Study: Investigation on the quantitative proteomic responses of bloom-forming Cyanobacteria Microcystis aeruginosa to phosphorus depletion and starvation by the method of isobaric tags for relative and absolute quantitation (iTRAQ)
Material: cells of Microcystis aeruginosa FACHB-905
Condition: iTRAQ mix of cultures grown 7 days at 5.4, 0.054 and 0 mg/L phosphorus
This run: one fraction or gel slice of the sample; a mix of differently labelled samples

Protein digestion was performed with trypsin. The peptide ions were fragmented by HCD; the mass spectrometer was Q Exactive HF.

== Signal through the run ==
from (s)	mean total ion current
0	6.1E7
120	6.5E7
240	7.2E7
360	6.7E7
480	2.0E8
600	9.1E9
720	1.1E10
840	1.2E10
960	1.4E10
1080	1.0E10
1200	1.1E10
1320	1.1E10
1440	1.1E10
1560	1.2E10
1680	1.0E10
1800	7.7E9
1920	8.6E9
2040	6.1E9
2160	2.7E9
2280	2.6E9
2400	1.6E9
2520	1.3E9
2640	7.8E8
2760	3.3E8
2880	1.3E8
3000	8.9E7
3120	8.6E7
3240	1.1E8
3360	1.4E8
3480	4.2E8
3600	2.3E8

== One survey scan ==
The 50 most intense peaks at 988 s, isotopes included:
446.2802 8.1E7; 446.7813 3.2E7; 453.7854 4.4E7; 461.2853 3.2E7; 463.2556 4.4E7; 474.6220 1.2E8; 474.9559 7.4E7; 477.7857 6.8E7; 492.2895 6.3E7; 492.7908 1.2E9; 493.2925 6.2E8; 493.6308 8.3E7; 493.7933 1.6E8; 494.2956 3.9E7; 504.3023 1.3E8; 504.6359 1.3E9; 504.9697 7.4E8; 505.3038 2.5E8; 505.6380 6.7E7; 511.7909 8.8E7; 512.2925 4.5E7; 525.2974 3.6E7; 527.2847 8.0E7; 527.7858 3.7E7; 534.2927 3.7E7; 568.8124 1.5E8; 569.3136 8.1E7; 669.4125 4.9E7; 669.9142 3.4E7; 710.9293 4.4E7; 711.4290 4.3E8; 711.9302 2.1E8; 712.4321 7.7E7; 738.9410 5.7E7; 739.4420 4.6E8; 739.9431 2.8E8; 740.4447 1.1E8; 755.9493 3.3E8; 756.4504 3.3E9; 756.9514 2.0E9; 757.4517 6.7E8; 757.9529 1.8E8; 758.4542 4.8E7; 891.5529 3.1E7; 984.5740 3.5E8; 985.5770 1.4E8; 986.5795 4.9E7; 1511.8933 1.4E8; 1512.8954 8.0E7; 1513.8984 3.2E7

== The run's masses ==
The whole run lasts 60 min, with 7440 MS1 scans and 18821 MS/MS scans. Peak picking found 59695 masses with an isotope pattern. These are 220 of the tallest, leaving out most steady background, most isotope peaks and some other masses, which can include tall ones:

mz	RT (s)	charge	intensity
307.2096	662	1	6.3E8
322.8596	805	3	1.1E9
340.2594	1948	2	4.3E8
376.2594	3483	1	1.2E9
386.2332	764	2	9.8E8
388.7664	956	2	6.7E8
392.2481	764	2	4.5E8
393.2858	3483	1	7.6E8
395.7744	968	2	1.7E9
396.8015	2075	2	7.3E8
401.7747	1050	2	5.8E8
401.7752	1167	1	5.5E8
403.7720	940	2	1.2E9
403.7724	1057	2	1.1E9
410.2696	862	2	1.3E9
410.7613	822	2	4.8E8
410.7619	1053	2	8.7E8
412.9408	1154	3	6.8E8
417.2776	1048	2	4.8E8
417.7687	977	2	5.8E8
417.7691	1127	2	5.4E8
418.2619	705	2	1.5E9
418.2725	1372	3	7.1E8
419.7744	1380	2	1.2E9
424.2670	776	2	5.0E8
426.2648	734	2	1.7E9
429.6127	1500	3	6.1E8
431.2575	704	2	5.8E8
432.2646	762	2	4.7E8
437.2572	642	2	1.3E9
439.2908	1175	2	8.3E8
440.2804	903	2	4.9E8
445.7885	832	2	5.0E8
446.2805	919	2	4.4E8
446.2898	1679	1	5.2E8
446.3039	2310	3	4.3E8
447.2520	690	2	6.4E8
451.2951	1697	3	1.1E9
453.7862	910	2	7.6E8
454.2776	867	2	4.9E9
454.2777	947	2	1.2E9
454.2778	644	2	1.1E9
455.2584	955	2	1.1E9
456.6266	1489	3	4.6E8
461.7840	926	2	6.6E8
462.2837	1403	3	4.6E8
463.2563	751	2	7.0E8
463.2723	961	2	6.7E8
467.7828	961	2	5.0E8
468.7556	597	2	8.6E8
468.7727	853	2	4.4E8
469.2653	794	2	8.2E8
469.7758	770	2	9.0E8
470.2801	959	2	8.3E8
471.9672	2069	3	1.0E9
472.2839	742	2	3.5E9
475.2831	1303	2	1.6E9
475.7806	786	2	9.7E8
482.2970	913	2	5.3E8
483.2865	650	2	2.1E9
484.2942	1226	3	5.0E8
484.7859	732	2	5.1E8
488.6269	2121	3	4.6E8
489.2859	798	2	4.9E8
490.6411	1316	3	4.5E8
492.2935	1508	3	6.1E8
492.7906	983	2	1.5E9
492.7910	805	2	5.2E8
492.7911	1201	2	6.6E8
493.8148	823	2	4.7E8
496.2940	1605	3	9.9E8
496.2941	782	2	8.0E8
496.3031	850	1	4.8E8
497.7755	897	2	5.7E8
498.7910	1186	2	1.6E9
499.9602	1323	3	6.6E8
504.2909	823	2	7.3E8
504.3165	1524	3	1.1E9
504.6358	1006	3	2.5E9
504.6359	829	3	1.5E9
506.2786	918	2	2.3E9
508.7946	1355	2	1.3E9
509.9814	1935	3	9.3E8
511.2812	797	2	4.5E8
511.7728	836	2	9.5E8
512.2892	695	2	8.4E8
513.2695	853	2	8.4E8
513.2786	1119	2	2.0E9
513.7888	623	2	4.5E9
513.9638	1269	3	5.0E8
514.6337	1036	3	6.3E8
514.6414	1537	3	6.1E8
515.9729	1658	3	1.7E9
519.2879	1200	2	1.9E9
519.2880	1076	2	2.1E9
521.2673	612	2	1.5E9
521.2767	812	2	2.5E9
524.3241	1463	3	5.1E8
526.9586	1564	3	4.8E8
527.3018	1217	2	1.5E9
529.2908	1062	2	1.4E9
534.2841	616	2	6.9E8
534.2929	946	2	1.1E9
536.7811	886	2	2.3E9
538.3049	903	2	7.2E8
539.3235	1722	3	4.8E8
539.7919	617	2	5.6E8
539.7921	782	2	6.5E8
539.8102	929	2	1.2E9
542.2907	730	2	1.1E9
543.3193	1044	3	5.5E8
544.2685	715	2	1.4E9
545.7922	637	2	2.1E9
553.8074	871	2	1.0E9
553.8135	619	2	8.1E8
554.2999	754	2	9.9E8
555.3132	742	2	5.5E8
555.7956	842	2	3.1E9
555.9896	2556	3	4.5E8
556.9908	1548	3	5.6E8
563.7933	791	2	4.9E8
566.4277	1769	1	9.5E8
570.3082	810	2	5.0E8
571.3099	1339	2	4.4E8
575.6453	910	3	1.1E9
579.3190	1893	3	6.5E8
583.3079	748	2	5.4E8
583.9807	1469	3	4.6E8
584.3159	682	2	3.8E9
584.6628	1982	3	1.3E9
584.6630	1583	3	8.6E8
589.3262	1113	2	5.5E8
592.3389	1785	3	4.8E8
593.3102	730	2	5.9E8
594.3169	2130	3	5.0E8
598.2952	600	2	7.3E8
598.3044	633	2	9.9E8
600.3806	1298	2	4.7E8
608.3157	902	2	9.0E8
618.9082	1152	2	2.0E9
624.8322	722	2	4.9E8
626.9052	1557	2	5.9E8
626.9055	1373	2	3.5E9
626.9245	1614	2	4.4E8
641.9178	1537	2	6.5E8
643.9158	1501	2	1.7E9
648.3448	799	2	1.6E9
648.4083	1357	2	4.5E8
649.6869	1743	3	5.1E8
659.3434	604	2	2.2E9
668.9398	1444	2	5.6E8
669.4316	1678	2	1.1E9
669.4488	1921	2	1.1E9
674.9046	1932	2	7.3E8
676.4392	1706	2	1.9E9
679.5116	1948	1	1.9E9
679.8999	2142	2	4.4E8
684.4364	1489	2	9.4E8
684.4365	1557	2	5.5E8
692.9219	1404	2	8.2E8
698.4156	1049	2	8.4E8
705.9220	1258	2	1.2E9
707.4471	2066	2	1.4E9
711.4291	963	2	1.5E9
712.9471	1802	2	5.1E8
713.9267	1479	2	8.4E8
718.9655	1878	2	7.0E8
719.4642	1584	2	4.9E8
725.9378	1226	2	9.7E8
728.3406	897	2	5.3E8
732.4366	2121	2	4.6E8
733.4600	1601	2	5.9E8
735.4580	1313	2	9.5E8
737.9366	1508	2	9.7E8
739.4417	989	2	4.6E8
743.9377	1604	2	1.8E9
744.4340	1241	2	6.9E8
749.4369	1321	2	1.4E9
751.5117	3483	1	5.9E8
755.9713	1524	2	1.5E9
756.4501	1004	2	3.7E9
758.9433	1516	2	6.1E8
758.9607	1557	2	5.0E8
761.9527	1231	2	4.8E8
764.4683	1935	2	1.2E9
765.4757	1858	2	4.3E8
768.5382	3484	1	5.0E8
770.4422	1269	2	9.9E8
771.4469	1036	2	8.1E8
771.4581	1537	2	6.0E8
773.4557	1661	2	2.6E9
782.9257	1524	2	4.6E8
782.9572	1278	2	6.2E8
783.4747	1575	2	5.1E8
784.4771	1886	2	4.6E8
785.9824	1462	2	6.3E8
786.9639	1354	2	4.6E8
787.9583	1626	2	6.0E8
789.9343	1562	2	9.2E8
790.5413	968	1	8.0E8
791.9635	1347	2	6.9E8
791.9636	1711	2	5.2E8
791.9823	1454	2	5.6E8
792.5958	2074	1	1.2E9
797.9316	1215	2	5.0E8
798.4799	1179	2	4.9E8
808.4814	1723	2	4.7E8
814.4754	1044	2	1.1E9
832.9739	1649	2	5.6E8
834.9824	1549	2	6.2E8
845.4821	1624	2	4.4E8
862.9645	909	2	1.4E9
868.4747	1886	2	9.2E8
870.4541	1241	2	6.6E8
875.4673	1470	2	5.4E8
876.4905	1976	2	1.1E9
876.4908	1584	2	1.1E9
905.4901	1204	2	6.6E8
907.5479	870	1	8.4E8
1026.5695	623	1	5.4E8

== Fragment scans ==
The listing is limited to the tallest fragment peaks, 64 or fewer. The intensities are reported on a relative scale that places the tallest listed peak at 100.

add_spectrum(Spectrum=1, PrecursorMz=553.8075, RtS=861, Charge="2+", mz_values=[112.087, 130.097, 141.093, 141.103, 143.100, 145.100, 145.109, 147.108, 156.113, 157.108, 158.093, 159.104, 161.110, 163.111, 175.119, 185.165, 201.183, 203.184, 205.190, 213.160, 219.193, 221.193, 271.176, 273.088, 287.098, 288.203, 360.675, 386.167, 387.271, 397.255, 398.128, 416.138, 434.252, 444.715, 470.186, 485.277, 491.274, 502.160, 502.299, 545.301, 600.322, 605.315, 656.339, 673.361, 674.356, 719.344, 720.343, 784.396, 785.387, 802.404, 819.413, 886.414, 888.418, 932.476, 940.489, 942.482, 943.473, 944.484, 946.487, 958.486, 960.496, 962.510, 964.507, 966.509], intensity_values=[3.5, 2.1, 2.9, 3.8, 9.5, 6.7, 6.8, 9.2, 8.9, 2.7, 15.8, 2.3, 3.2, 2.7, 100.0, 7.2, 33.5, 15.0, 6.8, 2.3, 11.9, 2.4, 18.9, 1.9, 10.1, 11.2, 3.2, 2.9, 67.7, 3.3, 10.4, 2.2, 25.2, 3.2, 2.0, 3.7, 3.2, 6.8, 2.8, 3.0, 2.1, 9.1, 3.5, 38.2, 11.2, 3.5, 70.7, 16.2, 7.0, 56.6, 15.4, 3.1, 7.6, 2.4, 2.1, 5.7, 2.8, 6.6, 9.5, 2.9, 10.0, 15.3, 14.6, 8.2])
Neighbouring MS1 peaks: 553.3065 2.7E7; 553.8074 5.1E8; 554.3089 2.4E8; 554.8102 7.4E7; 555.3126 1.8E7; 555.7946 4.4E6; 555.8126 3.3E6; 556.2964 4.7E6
Best candidate: [iTRAQ8plex]-EGNDVIR (confidence 99%)
Annotated peaks:
m/z 112.087: R-NH3 immonium
m/z 157.108: y1-H2O
m/z 158.093: y1-NH3
m/z 175.119: y1
m/z 185.165: int VI-CO
m/z 213.160: int VI
m/z 271.176: y2-NH3
m/z 287.098: int GND
m/z 288.203: y2
m/z 386.167: int GNDV
m/z 387.271: y3
m/z 434.252: b1
m/z 485.277: y4-NH3
m/z 491.274: b2
m/z 502.299: y4
m/z 545.301: prec-NH3++
m/z 605.315: b3
m/z 656.339: y6-NH3
m/z 673.361: y6
m/z 720.343: b4
m/z 819.413: b5

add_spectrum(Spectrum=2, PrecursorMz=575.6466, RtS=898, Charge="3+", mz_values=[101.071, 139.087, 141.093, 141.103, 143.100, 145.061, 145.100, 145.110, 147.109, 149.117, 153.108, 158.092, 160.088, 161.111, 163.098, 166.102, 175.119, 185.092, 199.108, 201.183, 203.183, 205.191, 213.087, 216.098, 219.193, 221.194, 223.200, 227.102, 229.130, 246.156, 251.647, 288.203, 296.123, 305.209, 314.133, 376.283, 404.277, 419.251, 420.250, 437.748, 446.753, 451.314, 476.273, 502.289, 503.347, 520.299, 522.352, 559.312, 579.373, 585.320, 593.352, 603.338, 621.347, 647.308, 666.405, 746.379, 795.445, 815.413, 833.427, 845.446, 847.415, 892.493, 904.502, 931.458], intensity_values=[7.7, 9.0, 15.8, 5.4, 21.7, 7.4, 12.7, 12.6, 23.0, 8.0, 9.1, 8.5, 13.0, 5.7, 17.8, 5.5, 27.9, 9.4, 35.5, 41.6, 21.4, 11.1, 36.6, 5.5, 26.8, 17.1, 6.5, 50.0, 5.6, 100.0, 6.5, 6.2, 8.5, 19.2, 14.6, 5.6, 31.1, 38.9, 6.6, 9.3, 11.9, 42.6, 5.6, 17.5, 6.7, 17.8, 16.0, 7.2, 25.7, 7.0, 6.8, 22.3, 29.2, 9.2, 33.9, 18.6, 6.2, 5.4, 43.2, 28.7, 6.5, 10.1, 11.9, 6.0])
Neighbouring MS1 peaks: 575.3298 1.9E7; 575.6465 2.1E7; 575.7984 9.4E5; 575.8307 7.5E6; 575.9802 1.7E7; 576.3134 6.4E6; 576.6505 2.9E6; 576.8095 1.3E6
Best candidate: [iTRAQ8plex]-NTTPDPESGAK[iTRAQ8plex] (confidence 99%)
Annotated peaks:
m/z 216.098: int SGA
m/z 296.123: int TPD-H2O
m/z 305.209: tag ion
m/z 314.133: int TPD
m/z 419.251: b1
m/z 437.748: y6-H2O++
m/z 446.753: y6++
m/z 451.314: y1
m/z 502.289: b2-H2O
m/z 520.299: b2
m/z 522.352: y2
m/z 579.373: y3
m/z 593.352: a3
m/z 603.338: b3-H2O
m/z 621.347: b3
m/z 666.405: y4
m/z 795.445: y5
m/z 815.413: b5-H2O
m/z 833.427: b5
m/z 892.493: y6

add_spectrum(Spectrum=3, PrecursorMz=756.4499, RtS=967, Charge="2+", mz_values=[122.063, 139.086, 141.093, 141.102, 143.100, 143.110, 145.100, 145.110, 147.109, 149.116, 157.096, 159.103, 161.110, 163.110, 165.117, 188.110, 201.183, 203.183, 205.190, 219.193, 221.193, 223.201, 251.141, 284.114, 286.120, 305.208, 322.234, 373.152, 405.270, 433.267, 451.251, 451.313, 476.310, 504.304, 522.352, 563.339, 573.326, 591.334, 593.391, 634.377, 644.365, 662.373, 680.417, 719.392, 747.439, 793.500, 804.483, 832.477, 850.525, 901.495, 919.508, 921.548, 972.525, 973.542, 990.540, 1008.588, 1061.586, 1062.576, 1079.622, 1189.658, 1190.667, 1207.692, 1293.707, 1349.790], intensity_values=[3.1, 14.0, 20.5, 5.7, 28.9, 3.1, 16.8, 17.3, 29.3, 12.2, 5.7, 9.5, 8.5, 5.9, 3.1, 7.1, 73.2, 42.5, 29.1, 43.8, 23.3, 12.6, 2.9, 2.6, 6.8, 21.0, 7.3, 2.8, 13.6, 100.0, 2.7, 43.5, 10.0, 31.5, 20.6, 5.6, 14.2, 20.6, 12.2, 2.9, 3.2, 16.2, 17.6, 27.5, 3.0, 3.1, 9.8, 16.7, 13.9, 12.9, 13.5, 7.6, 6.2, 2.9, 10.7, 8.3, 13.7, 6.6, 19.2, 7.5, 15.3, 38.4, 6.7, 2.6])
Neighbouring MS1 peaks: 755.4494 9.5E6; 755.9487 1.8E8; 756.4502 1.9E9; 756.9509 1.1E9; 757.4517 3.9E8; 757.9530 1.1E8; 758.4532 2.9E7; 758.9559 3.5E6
Best candidate: [iTRAQ8plex]-QASAGLSAAK[iTRAQ8plex] (confidence 99%)
Annotated peaks:
m/z 305.208: tag ion
m/z 405.270: a1
m/z 433.267: b1
m/z 451.313: y1
m/z 476.310: a2
m/z 504.304: b2
m/z 522.352: y2
m/z 563.339: a3
m/z 573.326: b3-H2O
m/z 591.334: b3
m/z 593.391: y3
m/z 634.377: a4
m/z 644.365: b4-H2O
m/z 662.373: b4
m/z 680.417: y4
m/z 719.392: b5
m/z 747.439: prec-H2O++
m/z 793.500: y5
m/z 804.483: a6
m/z 832.477: b6
m/z 850.525: y6
m/z 901.495: b7-H2O
m/z 919.508: b7
m/z 921.548: y7
m/z 972.525: b8-H2O
m/z 990.540: b8
m/z 1008.588: y8
m/z 1061.586: b9
m/z 1079.622: y9

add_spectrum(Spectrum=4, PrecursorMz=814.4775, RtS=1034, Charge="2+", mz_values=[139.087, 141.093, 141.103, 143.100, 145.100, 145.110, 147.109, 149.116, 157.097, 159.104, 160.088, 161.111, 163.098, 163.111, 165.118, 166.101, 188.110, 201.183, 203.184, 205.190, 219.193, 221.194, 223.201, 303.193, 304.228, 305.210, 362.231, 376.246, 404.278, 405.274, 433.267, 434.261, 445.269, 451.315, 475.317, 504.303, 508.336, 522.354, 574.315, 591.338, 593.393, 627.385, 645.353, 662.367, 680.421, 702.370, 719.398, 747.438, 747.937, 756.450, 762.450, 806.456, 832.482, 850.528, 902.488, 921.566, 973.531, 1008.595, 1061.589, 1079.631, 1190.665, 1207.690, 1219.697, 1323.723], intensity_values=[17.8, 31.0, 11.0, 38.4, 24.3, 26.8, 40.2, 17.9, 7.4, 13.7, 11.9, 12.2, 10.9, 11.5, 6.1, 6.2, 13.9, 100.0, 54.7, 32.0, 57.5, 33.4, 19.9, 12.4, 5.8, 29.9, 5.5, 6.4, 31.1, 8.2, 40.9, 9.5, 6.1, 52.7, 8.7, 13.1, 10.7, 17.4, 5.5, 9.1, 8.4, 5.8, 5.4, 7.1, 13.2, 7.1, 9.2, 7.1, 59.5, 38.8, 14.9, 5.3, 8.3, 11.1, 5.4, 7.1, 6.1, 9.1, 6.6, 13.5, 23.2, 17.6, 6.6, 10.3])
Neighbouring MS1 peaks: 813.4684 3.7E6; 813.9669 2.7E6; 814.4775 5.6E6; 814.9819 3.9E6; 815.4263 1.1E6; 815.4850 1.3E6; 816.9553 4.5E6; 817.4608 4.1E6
Best candidate: [iTRAQ8plex]-VATTETNVGK[iTRAQ8plex] (confidence 90%)
Annotated peaks:
m/z 305.210: tag ion
m/z 404.278: b1
m/z 451.315: y1
m/z 475.317: b2
m/z 508.336: y2
m/z 806.456: b5

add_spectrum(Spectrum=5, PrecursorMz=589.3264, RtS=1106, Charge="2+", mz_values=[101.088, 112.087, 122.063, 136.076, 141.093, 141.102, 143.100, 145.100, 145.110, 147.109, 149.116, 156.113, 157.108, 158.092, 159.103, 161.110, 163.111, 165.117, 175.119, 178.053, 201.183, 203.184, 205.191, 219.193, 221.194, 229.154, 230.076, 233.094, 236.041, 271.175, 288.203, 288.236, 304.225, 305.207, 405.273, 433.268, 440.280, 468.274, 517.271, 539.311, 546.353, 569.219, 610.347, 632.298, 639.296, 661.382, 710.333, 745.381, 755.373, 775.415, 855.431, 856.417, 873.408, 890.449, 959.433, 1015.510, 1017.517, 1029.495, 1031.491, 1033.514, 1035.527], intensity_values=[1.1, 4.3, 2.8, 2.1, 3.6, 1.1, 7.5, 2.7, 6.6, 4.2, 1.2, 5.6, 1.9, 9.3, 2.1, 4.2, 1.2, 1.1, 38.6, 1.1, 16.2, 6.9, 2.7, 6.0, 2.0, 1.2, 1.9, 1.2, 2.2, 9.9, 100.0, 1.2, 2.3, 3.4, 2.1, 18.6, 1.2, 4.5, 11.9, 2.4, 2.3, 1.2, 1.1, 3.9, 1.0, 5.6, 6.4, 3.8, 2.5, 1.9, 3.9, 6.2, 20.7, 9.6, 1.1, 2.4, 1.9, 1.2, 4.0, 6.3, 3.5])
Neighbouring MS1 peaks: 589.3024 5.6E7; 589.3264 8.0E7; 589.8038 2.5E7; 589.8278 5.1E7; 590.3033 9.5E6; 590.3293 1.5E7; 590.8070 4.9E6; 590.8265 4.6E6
Best candidate: [iTRAQ8plex]-QLDNDLR (confidence 99%)
Annotated peaks:
m/z 112.087: R-NH3 immonium
m/z 157.108: y1-H2O
m/z 158.092: y1-NH3
m/z 175.119: y1
m/z 230.076: int DN
m/z 271.175: y2-NH3
m/z 288.203: y2
m/z 405.273: a1
m/z 433.268: b1
m/z 517.271: y4
m/z 546.353: b2
m/z 632.298: y5
m/z 661.382: b3
m/z 745.381: y6
m/z 775.415: b4
m/z 890.449: b5

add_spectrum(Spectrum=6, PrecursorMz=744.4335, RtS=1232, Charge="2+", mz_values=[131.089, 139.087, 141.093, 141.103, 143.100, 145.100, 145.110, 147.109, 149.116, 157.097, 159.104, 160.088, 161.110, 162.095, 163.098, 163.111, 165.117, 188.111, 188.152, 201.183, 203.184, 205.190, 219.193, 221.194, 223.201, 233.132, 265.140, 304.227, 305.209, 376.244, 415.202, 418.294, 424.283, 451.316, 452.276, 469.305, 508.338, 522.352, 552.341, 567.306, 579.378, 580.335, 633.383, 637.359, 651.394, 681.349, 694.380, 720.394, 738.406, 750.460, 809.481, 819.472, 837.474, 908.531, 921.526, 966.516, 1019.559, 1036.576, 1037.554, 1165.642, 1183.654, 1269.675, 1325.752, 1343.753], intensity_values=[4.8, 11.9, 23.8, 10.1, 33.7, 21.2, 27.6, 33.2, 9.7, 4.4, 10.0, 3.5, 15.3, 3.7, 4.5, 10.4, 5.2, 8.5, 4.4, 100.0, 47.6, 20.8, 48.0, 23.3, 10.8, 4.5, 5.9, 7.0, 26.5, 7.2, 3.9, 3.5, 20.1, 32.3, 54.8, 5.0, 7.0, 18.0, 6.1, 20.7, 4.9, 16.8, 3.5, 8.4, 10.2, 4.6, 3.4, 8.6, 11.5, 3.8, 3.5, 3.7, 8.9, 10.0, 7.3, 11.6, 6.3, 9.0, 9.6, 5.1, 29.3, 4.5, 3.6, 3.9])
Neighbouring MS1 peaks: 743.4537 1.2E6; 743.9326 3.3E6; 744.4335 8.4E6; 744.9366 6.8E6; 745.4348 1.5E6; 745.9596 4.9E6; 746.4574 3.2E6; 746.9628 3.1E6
Best candidate: [iTRAQ8plex]-FQGTVEAK[iTRAQ8plex] (confidence 99%)
Annotated peaks:
m/z 305.209: tag ion
m/z 424.283: a1
m/z 451.316: y1
m/z 452.276: b1
m/z 522.352: y2
m/z 552.341: a2
m/z 580.335: b2
m/z 633.383: y3-H2O
m/z 637.359: b3
m/z 651.394: y3
m/z 720.394: b4-H2O
m/z 738.406: b4
m/z 750.460: y4
m/z 809.481: a5
m/z 837.474: b5
m/z 908.531: y6
m/z 966.516: b6
m/z 1037.554: b7

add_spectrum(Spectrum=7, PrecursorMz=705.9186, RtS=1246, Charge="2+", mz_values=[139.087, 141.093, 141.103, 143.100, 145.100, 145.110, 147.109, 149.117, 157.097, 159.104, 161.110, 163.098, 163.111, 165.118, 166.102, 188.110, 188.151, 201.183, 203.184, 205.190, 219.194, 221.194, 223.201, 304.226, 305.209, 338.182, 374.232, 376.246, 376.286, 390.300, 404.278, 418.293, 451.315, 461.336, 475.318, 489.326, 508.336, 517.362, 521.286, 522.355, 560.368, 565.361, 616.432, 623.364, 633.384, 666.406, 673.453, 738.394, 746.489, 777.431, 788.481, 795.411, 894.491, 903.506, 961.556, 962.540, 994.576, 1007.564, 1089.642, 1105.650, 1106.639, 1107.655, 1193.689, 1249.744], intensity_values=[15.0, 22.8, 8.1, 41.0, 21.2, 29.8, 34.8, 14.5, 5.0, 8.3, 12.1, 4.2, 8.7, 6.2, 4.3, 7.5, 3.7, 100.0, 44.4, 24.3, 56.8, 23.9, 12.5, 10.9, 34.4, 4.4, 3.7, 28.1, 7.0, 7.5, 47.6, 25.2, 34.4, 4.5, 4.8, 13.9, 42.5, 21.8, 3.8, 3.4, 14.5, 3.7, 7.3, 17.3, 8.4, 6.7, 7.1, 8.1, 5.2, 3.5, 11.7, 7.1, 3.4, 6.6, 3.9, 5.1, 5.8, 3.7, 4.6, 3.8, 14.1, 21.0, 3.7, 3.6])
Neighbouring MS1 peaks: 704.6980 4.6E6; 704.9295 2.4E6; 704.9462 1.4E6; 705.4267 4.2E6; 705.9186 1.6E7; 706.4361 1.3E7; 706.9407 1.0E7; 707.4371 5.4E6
Best candidate: [iTRAQ8plex]-VLVGDN[Deamidated]GK[iTRAQ8plex] (confidence 99%)
Annotated peaks:
m/z 376.286: a1
m/z 404.278: b1
m/z 451.315: y1
m/z 508.336: y2
m/z 517.362: b2
m/z 616.432: b3
m/z 623.364: y3
m/z 673.453: b4
m/z 738.394: y4
m/z 788.481: b5
m/z 795.411: y5
m/z 894.491: y6
m/z 903.506: b6
m/z 1007.564: y7

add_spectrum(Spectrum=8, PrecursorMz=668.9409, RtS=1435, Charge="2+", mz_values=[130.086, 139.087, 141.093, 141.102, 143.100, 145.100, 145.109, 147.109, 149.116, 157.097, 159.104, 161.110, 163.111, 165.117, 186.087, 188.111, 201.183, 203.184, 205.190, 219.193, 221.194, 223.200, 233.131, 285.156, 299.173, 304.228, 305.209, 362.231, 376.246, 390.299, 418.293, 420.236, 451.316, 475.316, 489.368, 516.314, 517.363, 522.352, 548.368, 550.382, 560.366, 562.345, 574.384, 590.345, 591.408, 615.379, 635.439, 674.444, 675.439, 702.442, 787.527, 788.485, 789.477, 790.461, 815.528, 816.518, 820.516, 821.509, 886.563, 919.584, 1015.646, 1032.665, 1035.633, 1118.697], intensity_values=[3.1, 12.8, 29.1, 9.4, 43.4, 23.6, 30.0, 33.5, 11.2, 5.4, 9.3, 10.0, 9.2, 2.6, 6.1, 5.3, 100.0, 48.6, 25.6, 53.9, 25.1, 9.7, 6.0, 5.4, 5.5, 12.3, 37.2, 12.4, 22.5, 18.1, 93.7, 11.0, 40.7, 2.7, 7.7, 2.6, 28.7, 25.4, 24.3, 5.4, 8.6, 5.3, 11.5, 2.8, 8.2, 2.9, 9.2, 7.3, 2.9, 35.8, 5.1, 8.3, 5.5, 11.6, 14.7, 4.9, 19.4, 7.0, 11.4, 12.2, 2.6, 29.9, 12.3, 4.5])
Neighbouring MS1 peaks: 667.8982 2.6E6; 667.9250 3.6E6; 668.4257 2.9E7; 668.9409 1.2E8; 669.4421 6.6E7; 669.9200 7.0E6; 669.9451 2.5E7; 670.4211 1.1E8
Best candidate: [iTRAQ8plex]-LVGQIAK[iTRAQ8plex] (confidence 65%); else [iTRAQ8plex]-LVGQLAK[iTRAQ8plex] (confidence 30%)
The I/L forms fit the peaks equally well.
Annotated peaks, assuming the first:
m/z 285.156: int VGQ
m/z 305.209: tag ion
m/z 390.299: a1
m/z 418.293: b1
m/z 451.316: y1
m/z 489.368: a2
m/z 517.363: b2
m/z 522.352: y2
m/z 574.384: b3
m/z 635.439: y3
m/z 674.444: a4
m/z 702.442: b4
m/z 787.527: a5
m/z 815.528: b5
m/z 820.516: y5
m/z 886.563: b6
m/z 919.584: y6

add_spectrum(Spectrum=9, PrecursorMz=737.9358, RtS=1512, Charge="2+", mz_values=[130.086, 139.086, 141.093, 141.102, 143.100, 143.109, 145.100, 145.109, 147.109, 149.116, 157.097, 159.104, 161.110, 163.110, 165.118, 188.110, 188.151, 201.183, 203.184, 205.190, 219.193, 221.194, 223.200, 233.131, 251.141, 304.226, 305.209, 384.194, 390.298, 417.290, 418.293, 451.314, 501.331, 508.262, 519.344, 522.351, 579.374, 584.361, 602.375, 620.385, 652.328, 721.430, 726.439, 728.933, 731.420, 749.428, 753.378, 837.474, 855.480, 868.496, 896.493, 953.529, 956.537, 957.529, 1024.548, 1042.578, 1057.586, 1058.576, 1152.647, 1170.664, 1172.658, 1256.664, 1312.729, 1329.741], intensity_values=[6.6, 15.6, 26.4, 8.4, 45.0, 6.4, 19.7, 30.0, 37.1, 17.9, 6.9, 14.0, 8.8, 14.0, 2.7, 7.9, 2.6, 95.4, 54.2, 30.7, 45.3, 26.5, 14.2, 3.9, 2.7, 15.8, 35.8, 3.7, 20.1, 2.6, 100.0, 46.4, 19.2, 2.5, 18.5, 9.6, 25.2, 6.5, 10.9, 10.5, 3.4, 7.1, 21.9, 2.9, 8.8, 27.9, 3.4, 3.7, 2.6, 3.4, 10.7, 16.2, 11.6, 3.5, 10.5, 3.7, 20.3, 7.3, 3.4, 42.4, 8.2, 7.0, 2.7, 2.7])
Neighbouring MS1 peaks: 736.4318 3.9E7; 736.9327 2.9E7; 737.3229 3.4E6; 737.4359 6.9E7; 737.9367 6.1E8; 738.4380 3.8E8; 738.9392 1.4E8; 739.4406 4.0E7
Best candidate: [iTRAQ8plex]-LTTEFGAK[iTRAQ8plex] (confidence 99%)
Annotated peaks:
m/z 305.209: tag ion
m/z 390.298: a1
m/z 418.293: b1
m/z 451.314: y1
m/z 501.331: b2-H2O
m/z 519.344: b2
m/z 522.351: y2
m/z 579.374: y3
m/z 602.375: b3-H2O
m/z 620.385: b3
m/z 721.430: a4
m/z 726.439: y4
m/z 728.933: prec-H2O++
m/z 731.420: b4-H2O
m/z 749.428: b4
m/z 837.474: y5-H2O
m/z 855.480: y5
m/z 868.496: a5
m/z 896.493: b5
m/z 953.529: b6
m/z 956.537: y6
m/z 1024.548: b7
m/z 1057.586: y7

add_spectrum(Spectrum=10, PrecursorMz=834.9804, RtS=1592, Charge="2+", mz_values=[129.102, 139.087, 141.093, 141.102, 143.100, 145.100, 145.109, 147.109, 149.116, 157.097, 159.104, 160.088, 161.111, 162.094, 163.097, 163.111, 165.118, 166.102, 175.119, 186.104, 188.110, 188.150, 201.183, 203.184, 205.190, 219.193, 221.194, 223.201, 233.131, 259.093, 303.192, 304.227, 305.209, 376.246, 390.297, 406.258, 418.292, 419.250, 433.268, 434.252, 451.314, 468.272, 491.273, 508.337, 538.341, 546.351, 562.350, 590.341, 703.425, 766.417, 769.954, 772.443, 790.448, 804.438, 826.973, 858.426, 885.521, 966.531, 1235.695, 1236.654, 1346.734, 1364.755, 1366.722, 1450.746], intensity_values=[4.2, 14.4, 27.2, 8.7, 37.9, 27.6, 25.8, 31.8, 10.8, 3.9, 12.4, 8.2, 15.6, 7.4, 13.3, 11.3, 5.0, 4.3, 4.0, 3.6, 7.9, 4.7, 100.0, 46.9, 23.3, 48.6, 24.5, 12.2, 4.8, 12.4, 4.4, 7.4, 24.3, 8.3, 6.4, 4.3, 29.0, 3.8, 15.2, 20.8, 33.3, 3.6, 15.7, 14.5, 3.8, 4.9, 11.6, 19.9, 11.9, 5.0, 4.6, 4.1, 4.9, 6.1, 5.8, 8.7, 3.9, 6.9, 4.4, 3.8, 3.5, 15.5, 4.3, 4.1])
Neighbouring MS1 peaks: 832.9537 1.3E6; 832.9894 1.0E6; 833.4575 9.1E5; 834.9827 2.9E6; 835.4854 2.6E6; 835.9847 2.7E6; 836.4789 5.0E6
Best candidate: [iTRAQ8plex]-EGVISLEEGK[iTRAQ8plex] (confidence 99%)
Annotated peaks:
m/z 305.209: tag ion
m/z 406.258: a1
m/z 434.252: b1
m/z 451.314: y1
m/z 491.273: b2
m/z 508.337: y2
m/z 562.350: a3
m/z 590.341: b3
m/z 703.425: b4
m/z 766.417: y4
m/z 772.443: b5-H2O
m/z 790.448: b5
m/z 885.521: b6-H2O
m/z 966.531: y6
m/z 1235.695: y9

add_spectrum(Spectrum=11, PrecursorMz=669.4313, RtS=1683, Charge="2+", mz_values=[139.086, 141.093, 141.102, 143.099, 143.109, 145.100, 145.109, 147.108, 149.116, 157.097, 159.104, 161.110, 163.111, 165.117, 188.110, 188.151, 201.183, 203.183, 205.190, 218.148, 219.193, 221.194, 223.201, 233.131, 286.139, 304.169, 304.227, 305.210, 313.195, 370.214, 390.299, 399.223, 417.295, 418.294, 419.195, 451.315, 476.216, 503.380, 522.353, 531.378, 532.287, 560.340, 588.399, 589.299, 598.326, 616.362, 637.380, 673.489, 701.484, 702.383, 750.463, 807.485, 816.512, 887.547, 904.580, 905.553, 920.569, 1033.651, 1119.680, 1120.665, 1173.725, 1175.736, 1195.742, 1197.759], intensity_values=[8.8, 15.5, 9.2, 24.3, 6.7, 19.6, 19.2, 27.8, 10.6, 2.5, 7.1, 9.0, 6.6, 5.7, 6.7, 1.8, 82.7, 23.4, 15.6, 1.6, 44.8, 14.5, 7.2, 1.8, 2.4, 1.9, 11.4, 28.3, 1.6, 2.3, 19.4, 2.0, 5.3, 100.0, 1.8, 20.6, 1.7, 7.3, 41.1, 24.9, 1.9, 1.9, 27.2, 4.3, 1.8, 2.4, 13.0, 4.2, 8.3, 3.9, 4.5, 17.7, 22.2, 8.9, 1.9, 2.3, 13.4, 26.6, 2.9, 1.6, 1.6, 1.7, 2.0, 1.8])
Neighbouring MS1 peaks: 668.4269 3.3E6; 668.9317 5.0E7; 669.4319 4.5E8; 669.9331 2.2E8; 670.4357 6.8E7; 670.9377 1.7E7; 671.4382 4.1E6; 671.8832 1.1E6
Best candidate: [iTRAQ8plex]-LLGIDAK[iTRAQ8plex] (confidence 99%)
Annotated peaks:
m/z 286.139: int GID
m/z 305.210: tag ion
m/z 390.299: a1
m/z 399.223: int LGID
m/z 418.294: b1
m/z 451.315: y1
m/z 503.380: a2
m/z 522.353: y2
m/z 531.378: b2
m/z 588.399: b3
m/z 637.380: y3
m/z 673.489: a4
m/z 701.484: b4
m/z 750.463: y4
m/z 807.485: y5
m/z 816.512: b5
m/z 887.547: b6
m/z 920.569: y6

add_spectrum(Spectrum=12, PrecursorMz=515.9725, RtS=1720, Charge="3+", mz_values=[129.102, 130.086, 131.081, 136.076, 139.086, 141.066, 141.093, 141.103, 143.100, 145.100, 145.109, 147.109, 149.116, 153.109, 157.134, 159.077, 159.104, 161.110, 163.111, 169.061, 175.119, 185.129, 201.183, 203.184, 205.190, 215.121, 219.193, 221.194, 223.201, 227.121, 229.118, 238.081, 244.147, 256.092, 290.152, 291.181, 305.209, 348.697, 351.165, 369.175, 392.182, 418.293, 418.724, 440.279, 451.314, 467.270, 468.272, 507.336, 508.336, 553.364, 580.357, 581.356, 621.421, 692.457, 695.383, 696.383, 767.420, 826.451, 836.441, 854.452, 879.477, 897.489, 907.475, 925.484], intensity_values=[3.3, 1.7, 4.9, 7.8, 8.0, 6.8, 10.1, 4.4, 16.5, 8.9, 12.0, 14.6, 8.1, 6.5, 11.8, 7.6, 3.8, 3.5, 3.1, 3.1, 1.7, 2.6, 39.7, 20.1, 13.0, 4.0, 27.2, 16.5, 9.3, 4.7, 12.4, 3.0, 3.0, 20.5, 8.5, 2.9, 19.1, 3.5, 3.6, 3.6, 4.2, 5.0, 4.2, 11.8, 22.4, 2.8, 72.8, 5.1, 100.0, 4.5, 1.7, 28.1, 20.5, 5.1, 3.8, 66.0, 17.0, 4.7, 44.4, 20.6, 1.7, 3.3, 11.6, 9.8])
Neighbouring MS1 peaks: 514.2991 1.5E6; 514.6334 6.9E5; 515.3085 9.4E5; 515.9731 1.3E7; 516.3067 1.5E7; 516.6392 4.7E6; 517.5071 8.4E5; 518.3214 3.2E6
Best candidate: [iTRAQ8plex]-YLDASALGK[iTRAQ8plex] (confidence 99%)
Annotated peaks:
m/z 131.081: int AS-CO
m/z 136.076: Y immonium
m/z 141.066: int AS-H2O
m/z 157.134: int AL-CO
m/z 159.077: int AS
m/z 185.129: int AL
m/z 229.118: int LD
m/z 305.209: tag ion
m/z 440.279: a1
m/z 451.314: y1
m/z 468.272: b1
m/z 508.336: y2
m/z 553.364: a2
m/z 581.356: b2
m/z 621.421: y3
m/z 692.457: y4
m/z 696.383: b3
m/z 767.420: b4
m/z 826.451: a5
m/z 836.441: b5-H2O
m/z 854.452: b5
m/z 897.489: a6
m/z 907.475: b6-H2O
m/z 925.484: b6

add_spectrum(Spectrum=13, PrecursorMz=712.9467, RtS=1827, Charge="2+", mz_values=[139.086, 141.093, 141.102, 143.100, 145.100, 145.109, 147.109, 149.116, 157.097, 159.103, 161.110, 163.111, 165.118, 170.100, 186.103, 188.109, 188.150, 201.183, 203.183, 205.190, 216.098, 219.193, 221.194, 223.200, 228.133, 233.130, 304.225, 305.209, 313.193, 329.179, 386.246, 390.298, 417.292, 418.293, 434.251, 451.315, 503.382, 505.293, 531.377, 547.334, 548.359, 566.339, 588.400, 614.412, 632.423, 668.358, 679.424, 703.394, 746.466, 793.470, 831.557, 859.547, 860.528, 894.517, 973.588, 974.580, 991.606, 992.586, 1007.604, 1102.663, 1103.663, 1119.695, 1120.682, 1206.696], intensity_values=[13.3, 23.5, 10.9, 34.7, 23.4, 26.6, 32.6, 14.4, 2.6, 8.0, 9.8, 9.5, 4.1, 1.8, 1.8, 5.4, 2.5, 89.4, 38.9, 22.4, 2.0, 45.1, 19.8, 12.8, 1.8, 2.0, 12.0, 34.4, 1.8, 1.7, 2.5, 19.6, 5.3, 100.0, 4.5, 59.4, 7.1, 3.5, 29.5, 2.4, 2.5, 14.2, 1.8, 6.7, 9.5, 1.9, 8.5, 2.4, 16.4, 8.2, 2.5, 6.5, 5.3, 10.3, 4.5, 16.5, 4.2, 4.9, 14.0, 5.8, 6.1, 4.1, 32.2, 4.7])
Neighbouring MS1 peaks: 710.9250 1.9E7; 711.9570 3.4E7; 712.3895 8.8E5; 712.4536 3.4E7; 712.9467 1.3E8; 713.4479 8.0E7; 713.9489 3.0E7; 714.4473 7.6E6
Best candidate: [iTRAQ8plex]-LLTNLDK[iTRAQ8plex] (confidence 99%)
Annotated peaks:
m/z 305.209: tag ion
m/z 329.179: int LTN
m/z 390.298: a1
m/z 418.293: b1
m/z 451.315: y1
m/z 503.382: a2
m/z 531.377: b2
m/z 566.339: y2
m/z 614.412: b3-H2O
m/z 632.423: b3
m/z 679.424: y3
m/z 746.466: b4
m/z 793.470: y4
m/z 831.557: a5
m/z 859.547: b5
m/z 894.517: y5
m/z 974.580: b6
m/z 1007.604: y6

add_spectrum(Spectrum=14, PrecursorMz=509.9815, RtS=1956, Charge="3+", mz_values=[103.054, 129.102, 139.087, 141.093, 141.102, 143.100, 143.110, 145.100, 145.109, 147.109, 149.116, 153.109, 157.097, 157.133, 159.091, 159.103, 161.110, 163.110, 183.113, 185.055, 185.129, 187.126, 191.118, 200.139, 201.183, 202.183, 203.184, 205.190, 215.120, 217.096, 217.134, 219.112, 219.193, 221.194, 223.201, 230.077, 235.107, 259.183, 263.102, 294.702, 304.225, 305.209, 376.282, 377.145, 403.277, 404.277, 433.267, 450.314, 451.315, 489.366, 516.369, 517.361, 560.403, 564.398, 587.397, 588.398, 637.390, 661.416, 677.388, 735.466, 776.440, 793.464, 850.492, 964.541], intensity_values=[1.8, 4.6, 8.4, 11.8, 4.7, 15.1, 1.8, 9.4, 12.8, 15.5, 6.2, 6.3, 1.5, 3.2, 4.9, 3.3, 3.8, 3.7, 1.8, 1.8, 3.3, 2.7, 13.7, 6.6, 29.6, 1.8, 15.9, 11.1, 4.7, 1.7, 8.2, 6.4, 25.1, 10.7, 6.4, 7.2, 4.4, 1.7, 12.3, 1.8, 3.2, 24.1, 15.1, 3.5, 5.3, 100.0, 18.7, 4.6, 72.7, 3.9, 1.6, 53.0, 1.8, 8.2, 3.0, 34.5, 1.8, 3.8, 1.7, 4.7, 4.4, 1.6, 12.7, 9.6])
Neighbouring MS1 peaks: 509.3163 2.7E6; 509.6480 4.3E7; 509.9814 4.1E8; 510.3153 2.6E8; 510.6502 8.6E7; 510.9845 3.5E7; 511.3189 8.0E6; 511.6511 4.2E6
Best candidate: [iTRAQ8plex]-VIAFDNIK[iTRAQ8plex] (confidence 99%)
Annotated peaks:
m/z 157.133: int IA-CO
m/z 185.129: int IA
m/z 191.118: int AF-CO
m/z 219.112: int AF
m/z 230.077: int DN
m/z 235.107: int FD-CO
m/z 263.102: int FD
m/z 305.209: tag ion
m/z 376.282: a1
m/z 377.145: int FDN
m/z 404.277: b1
m/z 451.315: y1
m/z 489.366: a2
m/z 517.361: b2
m/z 560.403: a3
m/z 564.398: y2
m/z 588.398: b3
m/z 661.416: y3-NH3
m/z 735.466: b4
m/z 776.440: y4-NH3
m/z 793.464: y4
m/z 850.492: b5
m/z 964.541: b6

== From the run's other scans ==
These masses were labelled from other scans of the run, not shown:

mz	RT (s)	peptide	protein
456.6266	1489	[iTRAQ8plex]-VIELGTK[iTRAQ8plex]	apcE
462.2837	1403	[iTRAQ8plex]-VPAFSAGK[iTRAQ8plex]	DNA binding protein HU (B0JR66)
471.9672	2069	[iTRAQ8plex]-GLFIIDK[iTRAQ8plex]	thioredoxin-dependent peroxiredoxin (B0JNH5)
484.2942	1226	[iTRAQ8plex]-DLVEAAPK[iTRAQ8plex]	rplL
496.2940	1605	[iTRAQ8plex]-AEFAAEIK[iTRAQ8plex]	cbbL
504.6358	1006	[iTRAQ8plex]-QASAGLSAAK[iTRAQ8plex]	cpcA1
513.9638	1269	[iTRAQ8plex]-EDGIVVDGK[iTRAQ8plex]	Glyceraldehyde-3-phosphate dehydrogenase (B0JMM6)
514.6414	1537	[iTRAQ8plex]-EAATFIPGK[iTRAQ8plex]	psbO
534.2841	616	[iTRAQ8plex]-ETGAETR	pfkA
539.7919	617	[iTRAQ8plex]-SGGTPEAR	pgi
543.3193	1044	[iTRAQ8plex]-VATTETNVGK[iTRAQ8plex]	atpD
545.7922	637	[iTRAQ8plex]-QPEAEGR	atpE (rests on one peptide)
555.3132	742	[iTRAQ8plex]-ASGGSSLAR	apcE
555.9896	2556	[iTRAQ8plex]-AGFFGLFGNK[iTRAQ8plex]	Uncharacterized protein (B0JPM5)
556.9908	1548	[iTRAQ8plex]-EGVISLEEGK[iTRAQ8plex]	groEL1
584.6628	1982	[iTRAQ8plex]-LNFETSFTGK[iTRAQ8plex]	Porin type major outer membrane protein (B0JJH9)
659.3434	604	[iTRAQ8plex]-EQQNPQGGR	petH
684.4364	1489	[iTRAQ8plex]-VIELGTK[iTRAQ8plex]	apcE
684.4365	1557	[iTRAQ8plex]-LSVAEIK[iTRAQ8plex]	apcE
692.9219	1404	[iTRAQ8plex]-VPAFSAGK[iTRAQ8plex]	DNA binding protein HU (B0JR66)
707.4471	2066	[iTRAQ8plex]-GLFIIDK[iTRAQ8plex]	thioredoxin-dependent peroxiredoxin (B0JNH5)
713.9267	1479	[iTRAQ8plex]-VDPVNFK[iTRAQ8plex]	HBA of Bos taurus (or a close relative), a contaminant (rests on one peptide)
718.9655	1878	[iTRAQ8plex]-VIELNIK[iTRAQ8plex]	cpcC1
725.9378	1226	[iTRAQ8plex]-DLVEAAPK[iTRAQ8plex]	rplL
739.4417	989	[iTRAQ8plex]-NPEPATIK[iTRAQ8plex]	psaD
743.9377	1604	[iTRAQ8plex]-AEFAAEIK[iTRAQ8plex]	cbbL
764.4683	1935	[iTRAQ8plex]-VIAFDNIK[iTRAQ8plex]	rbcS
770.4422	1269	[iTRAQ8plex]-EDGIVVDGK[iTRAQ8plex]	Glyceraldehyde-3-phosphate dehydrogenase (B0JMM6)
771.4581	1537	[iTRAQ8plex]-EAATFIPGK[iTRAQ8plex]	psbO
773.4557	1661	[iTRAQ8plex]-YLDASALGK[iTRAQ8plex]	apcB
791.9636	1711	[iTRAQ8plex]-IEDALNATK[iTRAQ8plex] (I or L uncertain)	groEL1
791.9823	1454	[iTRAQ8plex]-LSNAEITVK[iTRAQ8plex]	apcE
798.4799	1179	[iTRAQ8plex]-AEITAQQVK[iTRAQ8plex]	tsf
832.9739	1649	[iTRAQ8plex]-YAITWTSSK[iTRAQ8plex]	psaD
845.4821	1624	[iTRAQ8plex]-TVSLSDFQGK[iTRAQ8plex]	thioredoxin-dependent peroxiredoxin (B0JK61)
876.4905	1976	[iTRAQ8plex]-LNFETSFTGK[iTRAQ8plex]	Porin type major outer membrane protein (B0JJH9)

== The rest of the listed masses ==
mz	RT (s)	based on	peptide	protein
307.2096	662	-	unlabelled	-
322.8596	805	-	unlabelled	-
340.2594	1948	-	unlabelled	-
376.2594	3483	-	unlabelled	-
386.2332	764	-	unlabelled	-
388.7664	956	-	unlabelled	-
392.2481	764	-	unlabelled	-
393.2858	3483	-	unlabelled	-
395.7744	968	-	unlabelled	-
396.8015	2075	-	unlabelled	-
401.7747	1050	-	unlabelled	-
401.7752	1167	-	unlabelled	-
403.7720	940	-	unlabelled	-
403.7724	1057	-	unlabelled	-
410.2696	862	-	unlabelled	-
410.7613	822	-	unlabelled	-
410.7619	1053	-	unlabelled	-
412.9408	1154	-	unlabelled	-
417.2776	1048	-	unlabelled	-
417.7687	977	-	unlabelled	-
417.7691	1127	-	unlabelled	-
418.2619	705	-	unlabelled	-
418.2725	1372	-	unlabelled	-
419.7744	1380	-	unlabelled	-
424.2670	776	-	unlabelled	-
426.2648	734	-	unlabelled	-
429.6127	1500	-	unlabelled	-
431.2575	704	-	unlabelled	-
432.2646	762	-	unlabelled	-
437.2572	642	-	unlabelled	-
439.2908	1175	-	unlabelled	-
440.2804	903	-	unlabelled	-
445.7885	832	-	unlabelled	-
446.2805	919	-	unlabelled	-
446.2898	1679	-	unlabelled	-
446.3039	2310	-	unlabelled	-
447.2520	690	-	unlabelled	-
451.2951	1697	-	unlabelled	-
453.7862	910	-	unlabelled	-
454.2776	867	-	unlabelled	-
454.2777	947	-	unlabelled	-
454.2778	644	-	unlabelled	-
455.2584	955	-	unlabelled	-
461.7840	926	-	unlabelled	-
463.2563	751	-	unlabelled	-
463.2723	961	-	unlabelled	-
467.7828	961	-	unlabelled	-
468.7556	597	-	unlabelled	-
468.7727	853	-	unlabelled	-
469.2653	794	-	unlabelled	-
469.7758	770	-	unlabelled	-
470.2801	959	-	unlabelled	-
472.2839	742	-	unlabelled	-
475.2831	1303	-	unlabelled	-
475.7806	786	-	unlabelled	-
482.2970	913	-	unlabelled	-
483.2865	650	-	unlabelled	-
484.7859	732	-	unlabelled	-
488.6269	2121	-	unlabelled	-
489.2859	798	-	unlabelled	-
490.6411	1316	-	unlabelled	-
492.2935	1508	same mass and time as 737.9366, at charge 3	[iTRAQ8plex]-LTTEFGAK[iTRAQ8plex]	psbU
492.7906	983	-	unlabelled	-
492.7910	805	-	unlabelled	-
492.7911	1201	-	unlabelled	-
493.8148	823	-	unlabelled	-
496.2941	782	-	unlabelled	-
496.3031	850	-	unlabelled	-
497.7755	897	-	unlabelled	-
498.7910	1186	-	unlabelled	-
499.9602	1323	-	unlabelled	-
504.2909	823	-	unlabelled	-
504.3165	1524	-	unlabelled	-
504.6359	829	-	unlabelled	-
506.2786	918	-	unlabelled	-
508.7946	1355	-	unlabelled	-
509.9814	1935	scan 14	[iTRAQ8plex]-VIAFDNIK[iTRAQ8plex]	rbcS
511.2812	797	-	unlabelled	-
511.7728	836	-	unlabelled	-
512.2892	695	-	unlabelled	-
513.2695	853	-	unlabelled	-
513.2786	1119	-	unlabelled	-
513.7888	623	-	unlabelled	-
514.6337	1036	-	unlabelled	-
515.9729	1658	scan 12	[iTRAQ8plex]-YLDASALGK[iTRAQ8plex]	apcB
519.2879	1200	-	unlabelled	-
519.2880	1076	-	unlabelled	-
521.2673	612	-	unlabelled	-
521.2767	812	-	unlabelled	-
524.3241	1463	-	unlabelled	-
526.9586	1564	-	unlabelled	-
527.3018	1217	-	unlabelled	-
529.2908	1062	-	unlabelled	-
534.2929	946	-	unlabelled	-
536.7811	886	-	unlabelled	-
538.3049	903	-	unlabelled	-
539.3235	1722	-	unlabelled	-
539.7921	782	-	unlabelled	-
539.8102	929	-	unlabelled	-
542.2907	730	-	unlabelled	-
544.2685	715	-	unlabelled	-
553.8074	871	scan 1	[iTRAQ8plex]-EGNDVIR	cbbL
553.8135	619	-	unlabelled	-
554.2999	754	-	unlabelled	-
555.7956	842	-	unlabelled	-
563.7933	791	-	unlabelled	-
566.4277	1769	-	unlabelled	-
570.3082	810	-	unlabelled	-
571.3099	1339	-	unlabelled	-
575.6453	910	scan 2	[iTRAQ8plex]-NTTPDPESGAK[iTRAQ8plex]	psaF
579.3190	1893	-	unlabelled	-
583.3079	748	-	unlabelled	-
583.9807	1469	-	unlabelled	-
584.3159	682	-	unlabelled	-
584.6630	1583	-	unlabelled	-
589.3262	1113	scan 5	[iTRAQ8plex]-QLDNDLR	gvpC
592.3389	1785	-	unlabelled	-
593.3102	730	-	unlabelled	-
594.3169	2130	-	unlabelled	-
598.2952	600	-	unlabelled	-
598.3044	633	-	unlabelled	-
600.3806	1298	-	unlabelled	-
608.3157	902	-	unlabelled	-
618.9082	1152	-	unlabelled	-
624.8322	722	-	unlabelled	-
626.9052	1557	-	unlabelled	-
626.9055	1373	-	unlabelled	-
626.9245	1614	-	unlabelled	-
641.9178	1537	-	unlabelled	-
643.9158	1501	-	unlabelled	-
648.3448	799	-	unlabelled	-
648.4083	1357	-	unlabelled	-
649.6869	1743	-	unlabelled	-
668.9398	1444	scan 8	[iTRAQ8plex]-LVGQIAK[iTRAQ8plex] (I or L uncertain)	dnaK
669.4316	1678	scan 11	[iTRAQ8plex]-LLGIDAK[iTRAQ8plex]	ccmM
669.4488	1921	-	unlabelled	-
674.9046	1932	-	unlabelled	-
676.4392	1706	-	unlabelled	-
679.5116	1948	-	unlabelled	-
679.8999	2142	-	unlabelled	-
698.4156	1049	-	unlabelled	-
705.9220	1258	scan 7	[iTRAQ8plex]-VLVGDN[Deamidated]GK[iTRAQ8plex]	Tritium exchange subunit (B0JTM3)
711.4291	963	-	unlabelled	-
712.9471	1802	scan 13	[iTRAQ8plex]-LLTNLDK[iTRAQ8plex]	apcE
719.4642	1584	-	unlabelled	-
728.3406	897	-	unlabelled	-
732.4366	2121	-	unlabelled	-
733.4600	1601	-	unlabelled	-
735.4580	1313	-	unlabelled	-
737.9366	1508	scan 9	[iTRAQ8plex]-LTTEFGAK[iTRAQ8plex]	psbU
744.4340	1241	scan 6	[iTRAQ8plex]-FQGTVEAK[iTRAQ8plex]	Glyceraldehyde-3-phosphate dehydrogenase (B0JMM6)
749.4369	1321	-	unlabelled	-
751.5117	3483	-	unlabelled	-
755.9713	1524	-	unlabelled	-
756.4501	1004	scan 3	[iTRAQ8plex]-QASAGLSAAK[iTRAQ8plex]	cpcA1
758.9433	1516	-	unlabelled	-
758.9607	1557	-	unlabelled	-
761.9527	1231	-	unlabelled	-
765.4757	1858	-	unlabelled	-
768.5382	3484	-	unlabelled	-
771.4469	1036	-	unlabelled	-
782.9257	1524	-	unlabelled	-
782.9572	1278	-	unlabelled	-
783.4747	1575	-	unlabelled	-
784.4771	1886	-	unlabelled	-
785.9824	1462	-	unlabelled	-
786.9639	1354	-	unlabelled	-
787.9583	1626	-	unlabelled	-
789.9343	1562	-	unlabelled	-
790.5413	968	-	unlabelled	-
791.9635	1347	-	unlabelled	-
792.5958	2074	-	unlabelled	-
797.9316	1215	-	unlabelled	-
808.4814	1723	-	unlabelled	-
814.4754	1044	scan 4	[iTRAQ8plex]-VATTETNVGK[iTRAQ8plex]	atpD
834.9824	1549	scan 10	[iTRAQ8plex]-EGVISLEEGK[iTRAQ8plex]	groEL1
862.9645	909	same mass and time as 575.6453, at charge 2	[iTRAQ8plex]-NTTPDPESGAK[iTRAQ8plex]	psaF
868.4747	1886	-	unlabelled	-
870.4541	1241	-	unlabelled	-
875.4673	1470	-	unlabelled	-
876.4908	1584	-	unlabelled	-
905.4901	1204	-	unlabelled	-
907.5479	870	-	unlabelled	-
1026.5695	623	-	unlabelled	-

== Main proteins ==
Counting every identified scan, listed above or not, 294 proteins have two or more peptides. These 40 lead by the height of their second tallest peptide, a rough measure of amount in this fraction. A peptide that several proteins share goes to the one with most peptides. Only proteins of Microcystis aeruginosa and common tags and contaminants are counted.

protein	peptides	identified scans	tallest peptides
Ribulose bisphosphate carboxylase large chain (cbbL, B0JVL8)	6	28	1.8E9 1.0E9 2.0E8
Glyceraldehyde-3-phosphate dehydrogenase (MAE_34890, B0JMM6)	5	9	9.9E8 6.9E8 2.6E7
Phycobiliprotein ApcE (apcE, B0JW16)	13	22	9.4E8 5.6E8 5.5E8
Chaperonin GroEL (groEL1, B0JUI2)	8	19	6.2E8 5.2E8 3.9E8
Photosystem I reaction center subunit II (psaD, B0JH00)	3	11	5.6E8 4.6E8 1.7E8
ATP synthase subunit beta (atpD, B0JFM7)	10	23	1.1E9 4.1E8 3.6E8
Large ribosomal subunit protein bL12 (rplL, B3DFA3)	3	9	9.7E8 3.6E8 1.5E8
Photosystem II extrinsic protein U (psbU, B0JNP1)	3	7	9.7E8 3.3E8 2.4E8
Phycocyanin alpha subunit (cpcA1, B0JHB6)	14	63	3.7E9 3.0E8 1.9E8
Fructose-1,6-bisphosphate aldolase (fbaA, B0JLP5)	4	16	4.1E8 2.9E8 2.8E8
Lipoprotein (MAE_45790, B0JUF3)	4	9	3.7E8 2.9E8 1.7E8
Adenosylhomocysteinase (ahcY, B0JWW0)	3	8	3.6E8 2.9E8 2.3E8
Phosphate-binding protein (pstS, B0JWI0)	4	9	2.7E8 2.6E8 3.7E7
Bicarbonate transport system substrate-binding protein (MAE_19990, B0JXJ4)	4	5	3.8E8 2.5E8 3.8E6
SnoaL-like domain-containing protein (MAE_07350, B0JQ98)	4	10	2.8E8 2.2E8 6.8E7
Carboxysome assembly protein CcmM (ccmM, B0JVM0)	6	11	1.1E9 1.9E8 1.1E8
ATP-dependent zinc metalloprotease FtsH (ftsH, B0JL29)	5	7	2.2E8 1.9E8 1.7E8
Chaperone protein DnaK (dnaK, B0JTZ6)	5	7	5.6E8 1.6E8 1.3E7
S-adenosylmethionine synthase (metK, B0JUH1)	2	3	4.1E8 1.6E8
Phycobilisome rod linker polypeptide (cpcC1, B0JHB8)	7	9	7.0E8 1.5E8 3.1E7
ATP-dependent 6-phosphofructokinase (pfkA, B0JY55)	3	3	6.9E8 1.5E8 7.1E6
Allophycocyanin beta subunit (apcB, B0JRU8)	8	54	2.6E9 1.4E8 6.6E7
Elongation factor G (fus, B0JSE1)	4	8	2.1E8 1.4E8 8.4E7
Uncharacterized protein (MAE_37770, B0JPM5)	3	10	4.5E8 1.3E8 7.0E6
Chaperonin GroEL (groEL2, B0JMZ9)	6	9	2.6E8 1.3E8 9.7E7
Polyribonucleotide nucleotidyltransferase (pnp, B0JYC3)	5	9	1.7E8 1.3E8 8.2E6
Carboxyl-terminal-processing protease (MAE_26400, B0JIG4)	2	3	1.2E8 1.2E8
Thylakoid-associated protein (MAE_21600, B0JFX7)	6	18	2.2E8 1.1E8 8.2E7
Small ribosomal subunit protein uS2 (rpsB, B0JTL2)	3	10	1.5E8 1.1E8 7.7E7
Nucleoid-associated protein MAE_23910 (MAE_23910, B0JH61)	4	7	4.0E8 1.1E8 3.0E7
Dihydrolipoamide acetyltransferase component of pyruvate dehydrogenase complex (MAE_59640, B0JJ78)	4	7	3.2E8 1.1E8 1.9E7
Uncharacterized protein (MAE_45800, B0JUF4)	4	10	1.9E8 1.0E8 8.2E6
Phosphoglycerate kinase (pgk, B0JT86)	5	12	2.5E8 9.4E7 2.1E6
Phosphoenolpyruvate synthase (MAE_02620, B0JM67)	6	8	1.1E8 9.4E7 4.6E7
Ribosome-recycling factor (frr, B0JKT7)	4	7	1.1E8 8.9E7 8.0E7
NADH-dependent glutamate synthase small subunit (gltD, B0JUC4)	5	8	1.5E8 8.8E7 2.9E7
acetyl-CoA C-acetyltransferase (phaA, B0JWU1)	3	6	1.5E8 8.8E7 7.4E7
Photosystem I P700 chlorophyll a apoprotein A1 (psaA, B0JUY0)	3	4	1.1E8 8.7E7 2.2E6
thioredoxin-dependent peroxiredoxin (MAE_60930, B0JK61)	4	10	4.4E8 8.5E7 3.9E7
Transaldolase (tal, B0JSK1)	5	7	2.5E8 8.1E7 4.2E6